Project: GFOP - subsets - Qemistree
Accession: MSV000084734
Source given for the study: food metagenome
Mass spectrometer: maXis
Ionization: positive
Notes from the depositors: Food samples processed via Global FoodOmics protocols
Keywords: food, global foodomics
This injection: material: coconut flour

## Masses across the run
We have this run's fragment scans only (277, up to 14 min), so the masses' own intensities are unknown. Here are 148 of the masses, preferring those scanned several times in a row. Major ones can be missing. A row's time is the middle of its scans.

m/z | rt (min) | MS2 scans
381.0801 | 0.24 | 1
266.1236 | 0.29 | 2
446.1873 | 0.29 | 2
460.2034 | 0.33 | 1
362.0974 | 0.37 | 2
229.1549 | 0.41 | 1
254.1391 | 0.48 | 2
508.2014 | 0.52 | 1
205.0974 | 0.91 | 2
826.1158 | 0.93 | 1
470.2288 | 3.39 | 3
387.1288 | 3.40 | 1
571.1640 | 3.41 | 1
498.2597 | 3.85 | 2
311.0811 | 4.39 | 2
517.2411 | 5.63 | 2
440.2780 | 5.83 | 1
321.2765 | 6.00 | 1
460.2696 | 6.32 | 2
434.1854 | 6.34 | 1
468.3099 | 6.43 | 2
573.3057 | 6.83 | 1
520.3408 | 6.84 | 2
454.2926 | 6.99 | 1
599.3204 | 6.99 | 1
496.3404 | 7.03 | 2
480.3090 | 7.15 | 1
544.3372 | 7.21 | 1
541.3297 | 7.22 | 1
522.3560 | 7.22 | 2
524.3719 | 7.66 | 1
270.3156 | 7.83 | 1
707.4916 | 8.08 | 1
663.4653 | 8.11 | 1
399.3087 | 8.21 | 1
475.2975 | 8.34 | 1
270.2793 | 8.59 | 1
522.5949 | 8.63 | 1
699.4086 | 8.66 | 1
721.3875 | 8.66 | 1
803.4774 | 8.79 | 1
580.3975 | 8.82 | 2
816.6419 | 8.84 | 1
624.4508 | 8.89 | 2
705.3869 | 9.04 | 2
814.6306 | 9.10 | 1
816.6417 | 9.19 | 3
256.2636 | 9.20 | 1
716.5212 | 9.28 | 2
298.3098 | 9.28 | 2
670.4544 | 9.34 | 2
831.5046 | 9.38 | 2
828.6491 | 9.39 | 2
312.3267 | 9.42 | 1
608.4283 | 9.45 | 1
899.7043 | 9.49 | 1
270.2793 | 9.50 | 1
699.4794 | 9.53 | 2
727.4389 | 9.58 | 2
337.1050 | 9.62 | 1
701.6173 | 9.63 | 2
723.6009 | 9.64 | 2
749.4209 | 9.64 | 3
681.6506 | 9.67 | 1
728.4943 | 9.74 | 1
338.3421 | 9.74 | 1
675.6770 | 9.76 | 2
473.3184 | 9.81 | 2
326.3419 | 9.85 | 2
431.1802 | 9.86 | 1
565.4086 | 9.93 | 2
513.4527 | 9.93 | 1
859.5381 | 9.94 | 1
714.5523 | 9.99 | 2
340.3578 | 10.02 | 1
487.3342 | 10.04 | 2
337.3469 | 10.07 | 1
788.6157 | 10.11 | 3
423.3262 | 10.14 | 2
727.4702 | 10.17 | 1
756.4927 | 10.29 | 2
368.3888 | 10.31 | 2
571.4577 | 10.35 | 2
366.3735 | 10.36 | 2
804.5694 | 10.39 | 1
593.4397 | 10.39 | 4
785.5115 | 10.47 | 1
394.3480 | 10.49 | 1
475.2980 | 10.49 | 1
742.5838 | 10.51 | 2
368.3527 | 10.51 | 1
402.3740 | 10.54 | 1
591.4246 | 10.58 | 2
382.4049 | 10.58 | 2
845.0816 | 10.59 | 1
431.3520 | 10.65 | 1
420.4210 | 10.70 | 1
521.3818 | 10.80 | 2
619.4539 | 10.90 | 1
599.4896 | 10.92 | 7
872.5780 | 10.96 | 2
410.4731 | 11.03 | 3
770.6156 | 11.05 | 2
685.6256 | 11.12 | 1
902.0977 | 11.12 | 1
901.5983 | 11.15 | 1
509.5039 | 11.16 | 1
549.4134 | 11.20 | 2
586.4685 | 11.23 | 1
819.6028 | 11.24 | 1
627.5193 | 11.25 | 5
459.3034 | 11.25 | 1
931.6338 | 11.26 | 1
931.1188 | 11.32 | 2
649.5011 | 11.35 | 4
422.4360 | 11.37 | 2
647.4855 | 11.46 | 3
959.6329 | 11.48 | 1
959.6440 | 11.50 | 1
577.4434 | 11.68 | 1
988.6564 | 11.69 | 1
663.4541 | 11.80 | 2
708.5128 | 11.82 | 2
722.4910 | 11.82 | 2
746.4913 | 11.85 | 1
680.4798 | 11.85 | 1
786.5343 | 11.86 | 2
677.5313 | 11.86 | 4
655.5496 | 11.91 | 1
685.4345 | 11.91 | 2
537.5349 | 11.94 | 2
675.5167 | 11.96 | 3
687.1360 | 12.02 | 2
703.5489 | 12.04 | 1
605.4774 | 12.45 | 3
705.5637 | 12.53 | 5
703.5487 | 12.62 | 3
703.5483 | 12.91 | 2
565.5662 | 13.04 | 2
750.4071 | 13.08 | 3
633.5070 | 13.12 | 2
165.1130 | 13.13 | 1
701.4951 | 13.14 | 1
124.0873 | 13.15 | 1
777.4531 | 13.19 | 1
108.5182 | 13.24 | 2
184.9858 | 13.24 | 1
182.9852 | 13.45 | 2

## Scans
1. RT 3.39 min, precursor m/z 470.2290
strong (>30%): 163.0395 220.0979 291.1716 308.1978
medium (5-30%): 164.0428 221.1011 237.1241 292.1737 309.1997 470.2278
Neutral formula C25H31N3O6 ([M+H]+); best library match Di-caffeoyl-spermidine, SMILES O=C(C=Cc1ccc(O)c(O)c1)NCCCCNCCCNC(=O)C=Cc1ccc(O)c(O)c1.
Assigned peaks: 470.2278 C25H32N3O6+ precursor; 308.1978 C16H26N3O3+; 291.1716 C16H23N2O3+; 220.0979 C12H14NO3+ from *CCCNC(=O)C=Cc1ccc(O)c(O)c1; 163.0395 C9H7O3+ caffeoyl acylium

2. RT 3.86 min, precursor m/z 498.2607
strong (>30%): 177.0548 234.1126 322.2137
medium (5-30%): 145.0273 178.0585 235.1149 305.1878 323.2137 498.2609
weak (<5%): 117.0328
Neutral formula C27H35N3O6 ([M+H]+); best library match Di-feruloyl-spermidine, SMILES C(CNCCCCNC(=O)C=Cc1ccc(O)c(OC)c1)CNC(=O)C=Cc1ccc(O)c(OC)c1. Compound class: Benzenoids / Phenols.
Assigned peaks: 498.2609 C27H36N3O6+ precursor; 322.2137 C17H28N3O3+; 234.1126 C13H16NO3+ from *CCCNC(=O)C=Cc1ccc(O)c(OC)c1; 177.0548 C10H9O3+ feruloyl acylium

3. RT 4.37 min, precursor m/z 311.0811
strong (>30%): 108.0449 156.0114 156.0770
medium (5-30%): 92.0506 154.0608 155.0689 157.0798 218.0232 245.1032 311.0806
[M+H]+ of C12H14N4O4S, probably Sulfadimethoxine, COc1cc(NS(=O)(=O)c2ccc(N)cc2)nc(OC)n1. (p = 0.79). Likely class: Benzene and substituted derivatives.
Chance of each structure for C12H14N4O4S [M+H]+: Sulfadimethoxine, COc1cc(NS(=O)(=O)c2ccc(N)cc2)nc(OC)n1 (0.79); sulphamoprine, COc1cc(OC)nc(NS(=O)(=O)c2ccc(N)cc2)n1 (0.09); Sulfadoxine, COc1ncnc(NS(=O)(=O)c2ccc(N)cc2)c1OC (0.05); not listed (0.07)
Assigned peaks: 311.0806 C12H15N4O4S+ precursor; 245.1032 C12H13N4O2+; 218.0232 C6H8N3O4S+ from *S(=O)(=O)Nc1cc(OC)nc(OC)n1; 156.0770 C6H10N3O2+ from *Nc1cc(OC)nc(OC)n1; 156.0114 C6H6NO2S+ from *S(=O)(=O)c1ccc(N)cc1; 154.0608 C6H8N3O2+ from *Nc1cc(OC)nc(OC)n1; 108.0449 C6H6NO+; 92.0506 C6H6N+ from *c1ccc(N)cc1

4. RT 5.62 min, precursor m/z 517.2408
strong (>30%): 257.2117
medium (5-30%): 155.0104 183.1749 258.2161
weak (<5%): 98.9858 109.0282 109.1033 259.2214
Tentatively the lipid LPI 12:0 (C21H41O12P, [M+H]+). (p = 0.67).
Assigned peaks: 257.2117 C15H29O3+; 183.1749 C12H23O+; 155.0104 C3H8O5P+

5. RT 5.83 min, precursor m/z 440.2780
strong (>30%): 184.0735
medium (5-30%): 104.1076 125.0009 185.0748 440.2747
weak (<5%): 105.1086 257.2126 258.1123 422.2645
Lipid: LPC 12:0 (C20H42NO7P, [M+H]+).
Assigned peaks: 440.2747 C20H43NO7P+ precursor; 184.0735 C5H15NO4P+; 125.0009 C2H6O4P+; 104.1076 C5H14NO+

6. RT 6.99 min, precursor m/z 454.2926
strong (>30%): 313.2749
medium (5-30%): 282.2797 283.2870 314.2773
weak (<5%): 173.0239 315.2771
LPE 16:0, C21H44NO7P, [M+H]+; lysophosphatidylethanolamine by its class-specific fragments. Branching and the place of the chain on the backbone are not determined.
Assigned peaks: 313.2749 C19H37O3+; 282.2797 C18H36NO+

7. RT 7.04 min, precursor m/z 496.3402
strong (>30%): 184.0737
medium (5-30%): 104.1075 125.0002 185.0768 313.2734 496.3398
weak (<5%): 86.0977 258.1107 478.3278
Lipid: LPC 16:0 (C24H50NO7P, [M+H]+).
Assigned peaks: 496.3398 C24H51NO7P+ precursor; 313.2734 C19H37O3+; 184.0737 C5H15NO4P+; 125.0002 C2H6O4P+; 104.1075 C5H14NO+

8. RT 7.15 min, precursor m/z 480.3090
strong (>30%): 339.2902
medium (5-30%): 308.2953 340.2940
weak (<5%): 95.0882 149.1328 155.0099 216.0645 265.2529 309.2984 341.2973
Level 3: LPE 18:1 | C23H46NO7P | [M+H]+.
Assigned peaks: 339.2902 C21H39O3+; 308.2953 C20H38NO+; 216.0645 C5H15NO6P+

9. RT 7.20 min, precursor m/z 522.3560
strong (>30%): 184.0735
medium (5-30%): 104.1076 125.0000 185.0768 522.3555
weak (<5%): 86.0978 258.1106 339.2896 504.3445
Level 3: LPC 18:1 | C26H52NO7P | [M+H]+.
Assigned peaks: 522.3555 C26H53NO7P+ precursor; 504.3445 C26H51NO6P+; 339.2896 C21H39O3+; 184.0735 C5H15NO4P+; 125.0000 C2H6O4P+; 104.1076 C5H14NO+

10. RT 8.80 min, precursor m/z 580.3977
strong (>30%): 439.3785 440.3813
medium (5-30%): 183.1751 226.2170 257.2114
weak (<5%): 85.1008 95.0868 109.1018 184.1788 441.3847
[M+H]+ of PE 24:0, C29H58NO8P (rule-based lipid annotation).
Assigned peaks: 439.3785 C27H51O4+; 257.2114 C15H29O3+; 226.2170 C14H28NO+; 183.1751 C12H23O+

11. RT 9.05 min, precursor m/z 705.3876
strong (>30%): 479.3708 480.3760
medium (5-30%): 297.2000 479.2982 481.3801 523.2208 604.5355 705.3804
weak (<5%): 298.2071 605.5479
Tentatively the lipid SQDG 24:0 (C33H62O12S, [M+Na]+). (p = 0.56).
Assigned peaks: 705.3804 C33H62NaO12S+ precursor; 479.3708 C27H52NaO5+; 479.2982 C25H44NaO7+

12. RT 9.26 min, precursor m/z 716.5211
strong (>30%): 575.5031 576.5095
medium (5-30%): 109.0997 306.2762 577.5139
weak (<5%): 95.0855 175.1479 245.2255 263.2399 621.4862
[M+H]+ of PE 34:2, C39H74NO8P (rule-based lipid annotation).
Assigned peaks: 621.4862 C34H70O7P+; 575.5031 C37H67O4+; 175.1479 C13H19+; 95.0855 C7H11+

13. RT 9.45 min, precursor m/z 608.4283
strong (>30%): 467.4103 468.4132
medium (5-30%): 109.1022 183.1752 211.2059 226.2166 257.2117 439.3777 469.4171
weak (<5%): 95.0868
[M+H]+ of PE 26:0, C31H62NO8P (rule-based lipid annotation). Only the total of carbons and double bonds is known.
Assigned peaks: 467.4103 C29H55O4+; 257.2117 C15H29O3+; 226.2166 C14H28NO+; 211.2059 C14H27O+; 183.1752 C12H23O+; 109.1022 C8H13+

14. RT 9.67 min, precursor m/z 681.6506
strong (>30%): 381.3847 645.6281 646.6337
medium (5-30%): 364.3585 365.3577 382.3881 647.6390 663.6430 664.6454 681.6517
Tentatively CCCCCCC(O)CCCCCCCCCCC(=O)NCCCCCCNC(=O)CCCCCCCCCCC(O)CCCCCC or a related isomer (C42H84N2O4, [M+H]+).

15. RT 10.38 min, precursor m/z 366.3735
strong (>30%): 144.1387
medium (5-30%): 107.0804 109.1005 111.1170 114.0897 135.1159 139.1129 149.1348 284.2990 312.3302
Probably FA 24:1 amide, C24H47NO, as [M+H]+. A better scan would help confirm this. (p = 0.73).
Assigned peaks: 144.1387 C8H18NO+; 139.1129 C9H15O+; 111.1170 C8H15+; 109.1005 C8H13+

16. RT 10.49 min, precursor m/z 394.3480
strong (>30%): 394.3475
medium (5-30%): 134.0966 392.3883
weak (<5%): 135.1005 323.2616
Tentatively DODPA, CC(C)(C)CC(C)(C)c1ccc(Nc2ccc(C(C)(C)CC(C)(C)C)cc2)cc1 (C28H43N, [M+H]+). (p = 0.61). Likely class: Benzene and substituted derivatives. A better scan would help confirm this.
Chance of each structure for C28H43N [M+H]+: DODPA, CC(C)(C)CC(C)(C)c1ccc(Nc2ccc(C(C)(C)CC(C)(C)C)cc2)cc1 (0.61); CCCCCC(C)(C)c1ccc(Nc2ccc(C(C)(C)CCCCC)cc2)cc1 (0.10); CCC(C)(C)C(C)(C)c1ccc(Nc2ccc(C(C)(C)C(C)(C)CC)cc2)cc1 (0.03); not listed (0.26)
Assigned peaks: 394.3475 C28H44N+ precursor; 323.2616 C23H33N+•; 134.0966 C9H12N+

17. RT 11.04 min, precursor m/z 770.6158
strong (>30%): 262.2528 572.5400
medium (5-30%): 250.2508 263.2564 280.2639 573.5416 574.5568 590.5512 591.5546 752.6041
Lipid HexCer 38:2;O3 (C44H83NO9, [M+H]+); chains and positions are not fixed. (p = 0.99).
Assigned peaks: 752.6041 C44H82NO8+; 590.5512 C38H72NO3+; 574.5568 C38H72NO2+; 572.5400 C38H70NO2+; 280.2639 C18H34NO+; 262.2528 C18H32N+

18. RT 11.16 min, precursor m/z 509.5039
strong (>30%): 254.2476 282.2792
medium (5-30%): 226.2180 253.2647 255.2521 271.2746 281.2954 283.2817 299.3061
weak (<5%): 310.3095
Tentatively N-[2-(tetradecanoylamino)ethyl]hexadecanamide, CCCCCCCCCCCCCCCC(=O)NCCNC(=O)CCCCCCCCCCCCC or a related isomer (C32H64N2O2, [M+H]+). (p = 0.50). Likely class: Fatty Acyls.
Assigned peaks: 299.3061 C18H39N2O+; 282.2792 C18H36NO+; 281.2954 C18H37N2+; 271.2746 C16H35N2O+; 254.2476 C16H32NO+; 253.2647 C16H33N2+; 226.2180 C14H28NO+

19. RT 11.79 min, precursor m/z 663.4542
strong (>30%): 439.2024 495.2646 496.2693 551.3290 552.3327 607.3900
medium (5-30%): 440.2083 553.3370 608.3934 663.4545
Level 2: Tris(2,4-di-tert-butylphenyl)phosphate | C42H63O4P | [M+H]+ | P(=O)(Oc1ccc(C(C)(C)C)cc1C(C)(C)C)(Oc1ccc(C(C)(C)C)cc1C(C)(C)C)Oc1ccc(C(C)(C)C)cc1C(C)(C)C. (Organic acids and derivatives > Organic phosphoric acids and derivatives).
Assigned peaks: 663.4545 C42H64O4P+ precursor; 551.3290 C34H48O4P+

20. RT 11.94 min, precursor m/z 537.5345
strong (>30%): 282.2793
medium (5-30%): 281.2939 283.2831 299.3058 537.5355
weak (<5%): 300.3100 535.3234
Tentatively N-[2-(hexadecanoylamino)ethyl]hexadecanamide, CCCCCCCCCCCCCCCC(=O)NCCNC(=O)CCCCCCCCCCCCCCC or a related isomer (C34H68N2O2, [M+H]+). (p = 0.68). Likely class: Fatty Acyls.
Assigned peaks: 537.5355 C34H69N2O2+ precursor; 299.3058 C18H39N2O+; 282.2793 C18H36NO+

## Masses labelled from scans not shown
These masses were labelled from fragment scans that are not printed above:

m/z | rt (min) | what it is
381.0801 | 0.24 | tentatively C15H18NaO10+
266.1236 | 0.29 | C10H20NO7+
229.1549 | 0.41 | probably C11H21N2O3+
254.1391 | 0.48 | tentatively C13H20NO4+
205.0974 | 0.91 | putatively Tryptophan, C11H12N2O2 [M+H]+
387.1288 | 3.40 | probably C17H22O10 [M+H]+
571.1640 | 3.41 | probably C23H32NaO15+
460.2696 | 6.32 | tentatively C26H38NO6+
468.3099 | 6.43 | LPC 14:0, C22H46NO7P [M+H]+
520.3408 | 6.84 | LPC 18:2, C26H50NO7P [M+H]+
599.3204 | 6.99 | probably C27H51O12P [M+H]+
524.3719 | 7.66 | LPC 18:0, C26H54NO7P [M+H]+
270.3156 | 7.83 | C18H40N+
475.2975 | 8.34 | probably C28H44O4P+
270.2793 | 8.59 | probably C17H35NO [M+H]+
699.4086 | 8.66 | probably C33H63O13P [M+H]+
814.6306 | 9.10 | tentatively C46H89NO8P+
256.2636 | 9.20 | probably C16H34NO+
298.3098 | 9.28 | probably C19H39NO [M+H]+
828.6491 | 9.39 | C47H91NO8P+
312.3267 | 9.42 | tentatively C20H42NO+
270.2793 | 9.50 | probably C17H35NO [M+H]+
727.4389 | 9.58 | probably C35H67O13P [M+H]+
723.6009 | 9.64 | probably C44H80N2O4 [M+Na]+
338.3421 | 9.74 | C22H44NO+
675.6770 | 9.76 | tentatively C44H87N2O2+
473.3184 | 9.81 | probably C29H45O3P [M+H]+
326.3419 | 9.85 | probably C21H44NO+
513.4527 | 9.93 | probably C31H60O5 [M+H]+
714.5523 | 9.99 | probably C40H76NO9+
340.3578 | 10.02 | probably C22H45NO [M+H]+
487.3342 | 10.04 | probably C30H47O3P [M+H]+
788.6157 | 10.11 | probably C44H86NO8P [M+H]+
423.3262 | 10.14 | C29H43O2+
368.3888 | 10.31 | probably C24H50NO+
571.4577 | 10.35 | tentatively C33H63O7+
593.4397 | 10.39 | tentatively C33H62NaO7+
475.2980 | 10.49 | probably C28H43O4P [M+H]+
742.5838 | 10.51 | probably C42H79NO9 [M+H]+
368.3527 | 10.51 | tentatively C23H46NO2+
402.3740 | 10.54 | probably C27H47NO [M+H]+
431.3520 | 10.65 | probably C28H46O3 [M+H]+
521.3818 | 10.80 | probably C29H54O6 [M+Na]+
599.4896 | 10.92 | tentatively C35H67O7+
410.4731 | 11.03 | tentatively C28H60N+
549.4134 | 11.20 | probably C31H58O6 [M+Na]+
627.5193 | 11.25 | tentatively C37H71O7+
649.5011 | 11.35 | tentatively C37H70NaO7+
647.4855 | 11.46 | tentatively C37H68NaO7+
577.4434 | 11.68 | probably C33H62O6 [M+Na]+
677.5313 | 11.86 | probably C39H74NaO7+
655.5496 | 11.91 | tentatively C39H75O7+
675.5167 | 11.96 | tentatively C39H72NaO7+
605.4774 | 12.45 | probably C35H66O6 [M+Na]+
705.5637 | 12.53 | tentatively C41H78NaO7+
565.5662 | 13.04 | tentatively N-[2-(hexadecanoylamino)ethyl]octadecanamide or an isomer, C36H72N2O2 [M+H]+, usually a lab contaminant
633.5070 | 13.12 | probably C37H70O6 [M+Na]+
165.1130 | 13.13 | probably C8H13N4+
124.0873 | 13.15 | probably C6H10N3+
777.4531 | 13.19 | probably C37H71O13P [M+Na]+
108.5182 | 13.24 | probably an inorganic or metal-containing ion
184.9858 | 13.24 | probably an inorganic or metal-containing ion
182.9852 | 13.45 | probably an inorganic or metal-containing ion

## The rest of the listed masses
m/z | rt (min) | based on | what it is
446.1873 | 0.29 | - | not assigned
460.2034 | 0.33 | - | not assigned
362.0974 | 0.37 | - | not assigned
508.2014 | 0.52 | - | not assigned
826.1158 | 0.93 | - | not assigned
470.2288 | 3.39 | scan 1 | putatively Di-caffeoyl-spermidine, C25H31N3O6 [M+H]+
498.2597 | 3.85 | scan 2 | putatively Di-feruloyl-spermidine, C27H35N3O6 [M+H]+
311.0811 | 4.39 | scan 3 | likely Sulfadimethoxine, C12H14N4O4S [M+H]+, often an added standard
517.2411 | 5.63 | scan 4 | tentatively LPI 12:0, C21H41O12P [M+H]+, often an added standard
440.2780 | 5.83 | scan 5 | LPC 12:0, C20H42NO7P [M+H]+
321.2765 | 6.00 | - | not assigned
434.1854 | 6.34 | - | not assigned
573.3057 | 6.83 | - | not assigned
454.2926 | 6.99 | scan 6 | LPE 16:0, C21H44NO7P [M+H]+
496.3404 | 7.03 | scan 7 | LPC 16:0, C24H50NO7P [M+H]+
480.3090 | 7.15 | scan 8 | LPE 18:1, C23H46NO7P [M+H]+
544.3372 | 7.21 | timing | probably [M+Na]+ of the molecule that gives 522.3560 (LPC 18:1)
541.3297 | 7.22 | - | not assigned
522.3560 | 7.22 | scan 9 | LPC 18:1, C26H52NO7P [M+H]+
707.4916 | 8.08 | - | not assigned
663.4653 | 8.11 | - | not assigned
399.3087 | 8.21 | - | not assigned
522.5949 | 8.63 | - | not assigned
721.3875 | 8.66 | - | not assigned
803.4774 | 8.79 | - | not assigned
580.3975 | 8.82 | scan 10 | PE 24:0, C29H58NO8P [M+H]+
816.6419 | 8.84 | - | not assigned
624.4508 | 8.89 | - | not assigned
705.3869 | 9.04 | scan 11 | tentatively SQDG 24:0, C33H62O12S [M+Na]+
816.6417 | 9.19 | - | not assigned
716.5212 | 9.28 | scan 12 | PE 34:2, C39H74NO8P [M+H]+
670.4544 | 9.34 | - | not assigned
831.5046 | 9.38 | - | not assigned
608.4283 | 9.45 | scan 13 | PE 26:0, C31H62NO8P [M+H]+
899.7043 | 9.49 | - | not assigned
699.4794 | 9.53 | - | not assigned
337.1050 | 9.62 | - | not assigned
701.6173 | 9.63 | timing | probably [M+H]+ of the molecule that gives 723.6009 (C44H80N2O4)
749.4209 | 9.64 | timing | probably [M+Na]+ of the molecule that gives 727.4389 (C35H67O13P)
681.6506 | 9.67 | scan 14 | tentatively CCCCCCC(O)CCCCCCCCCCC(=O)NCCCCCCNC(=O)CCCCCCCCCCC(O)CCCCCC or an isomer, C42H84N2O4 [M+H]+, usually a lab contaminant
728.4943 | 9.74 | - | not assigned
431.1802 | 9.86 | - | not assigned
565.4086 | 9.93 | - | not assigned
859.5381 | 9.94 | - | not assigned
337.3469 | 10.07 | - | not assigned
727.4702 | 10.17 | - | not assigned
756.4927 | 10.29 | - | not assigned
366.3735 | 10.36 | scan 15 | likely FA 24:1 amide, C24H47NO [M+H]+, usually a lab contaminant
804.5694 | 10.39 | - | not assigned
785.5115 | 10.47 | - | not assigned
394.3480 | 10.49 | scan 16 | tentatively DODPA, C28H43N [M+H]+, usually a lab contaminant
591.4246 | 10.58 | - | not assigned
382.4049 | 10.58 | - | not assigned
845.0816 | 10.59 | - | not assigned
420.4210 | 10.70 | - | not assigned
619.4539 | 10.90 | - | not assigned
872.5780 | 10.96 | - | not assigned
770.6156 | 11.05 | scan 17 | HexCer 38:2;O3, C44H83NO9 [M+H]+
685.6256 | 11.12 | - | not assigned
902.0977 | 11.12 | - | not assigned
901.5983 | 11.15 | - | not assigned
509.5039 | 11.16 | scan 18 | tentatively N-[2-(tetradecanoylamino)ethyl]hexadecanamide or an isomer, C32H64N2O2 [M+H]+, usually a lab contaminant
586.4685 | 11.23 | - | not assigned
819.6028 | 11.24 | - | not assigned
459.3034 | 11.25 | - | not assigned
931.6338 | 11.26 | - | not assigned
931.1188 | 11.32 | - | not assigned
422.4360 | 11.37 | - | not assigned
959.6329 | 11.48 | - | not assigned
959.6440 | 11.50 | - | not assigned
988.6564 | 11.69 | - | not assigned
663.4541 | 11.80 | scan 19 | putatively Tris(2,4-di-tert-butylphenyl)phosphate, C42H63O4P [M+H]+, usually a lab contaminant
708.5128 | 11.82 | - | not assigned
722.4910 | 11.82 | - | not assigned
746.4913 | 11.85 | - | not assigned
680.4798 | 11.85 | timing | probably [M+NH4]+ of the molecule that gives 663.4541 (putatively Tris(2,4-di-tert-butylphenyl)phosphate), usually a lab contaminant
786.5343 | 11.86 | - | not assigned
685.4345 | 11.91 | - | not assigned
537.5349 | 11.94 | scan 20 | tentatively N-[2-(hexadecanoylamino)ethyl]hexadecanamide or an isomer, C34H68N2O2 [M+H]+, usually a lab contaminant
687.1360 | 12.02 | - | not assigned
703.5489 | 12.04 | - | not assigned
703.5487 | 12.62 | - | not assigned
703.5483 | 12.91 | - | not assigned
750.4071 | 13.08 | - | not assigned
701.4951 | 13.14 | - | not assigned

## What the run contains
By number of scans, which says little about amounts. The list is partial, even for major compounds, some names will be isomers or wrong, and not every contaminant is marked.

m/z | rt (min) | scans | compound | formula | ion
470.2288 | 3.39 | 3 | putatively Di-caffeoyl-spermidine | C25H31N3O6 | [M+H]+
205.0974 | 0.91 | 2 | putatively Tryptophan | C11H12N2O2 | [M+H]+
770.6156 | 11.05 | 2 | HexCer 38:2;O3 | C44H83NO9 | [M+H]+
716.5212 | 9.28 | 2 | PE 34:2 | C39H74NO8P | [M+H]+
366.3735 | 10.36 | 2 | likely FA 24:1 amide, usually a lab contaminant | C24H47NO | [M+H]+
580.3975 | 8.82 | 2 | PE 24:0 | C29H58NO8P | [M+H]+
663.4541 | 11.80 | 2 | putatively Tris(2,4-di-tert-butylphenyl)phosphate, usually a lab contaminant | C42H63O4P | [M+H]+
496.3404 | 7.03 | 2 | LPC 16:0 | C24H50NO7P | [M+H]+
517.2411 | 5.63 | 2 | tentatively LPI 12:0, often an added standard | C21H41O12P | [M+H]+
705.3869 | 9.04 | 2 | tentatively SQDG 24:0 | C33H62O12S | [M+Na]+
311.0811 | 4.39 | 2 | likely Sulfadimethoxine, often an added standard | C12H14N4O4S | [M+H]+
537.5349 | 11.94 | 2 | tentatively N-[2-(hexadecanoylamino)ethyl]hexadecanamide or an isomer, usually a lab contaminant | C34H68N2O2 | [M+H]+
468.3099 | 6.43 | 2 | LPC 14:0 | C22H46NO7P | [M+H]+
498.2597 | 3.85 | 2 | putatively Di-feruloyl-spermidine | C27H35N3O6 | [M+H]+
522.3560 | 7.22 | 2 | LPC 18:1 | C26H52NO7P | [M+H]+
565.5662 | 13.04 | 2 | tentatively N-[2-(hexadecanoylamino)ethyl]octadecanamide or an isomer, usually a lab contaminant | C36H72N2O2 | [M+H]+
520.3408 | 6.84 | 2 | LPC 18:2 | C26H50NO7P | [M+H]+
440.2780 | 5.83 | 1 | LPC 12:0 | C20H42NO7P | [M+H]+
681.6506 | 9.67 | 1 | tentatively CCCCCCC(O)CCCCCCCCCCC(=O)NCCCCCCNC(=O)CCCCCCCCCCC(O)CCCCCC or an isomer, usually a lab contaminant | C42H84N2O4 | [M+H]+
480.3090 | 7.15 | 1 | LPE 18:1 | C23H46NO7P | [M+H]+
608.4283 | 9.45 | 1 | PE 26:0 | C31H62NO8P | [M+H]+
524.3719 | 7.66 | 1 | LPC 18:0 | C26H54NO7P | [M+H]+
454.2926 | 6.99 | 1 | LPE 16:0 | C21H44NO7P | [M+H]+
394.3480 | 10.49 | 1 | tentatively DODPA, usually a lab contaminant | C28H43N | [M+H]+
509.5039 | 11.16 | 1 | tentatively N-[2-(tetradecanoylamino)ethyl]hexadecanamide or an isomer, usually a lab contaminant | C32H64N2O2 | [M+H]+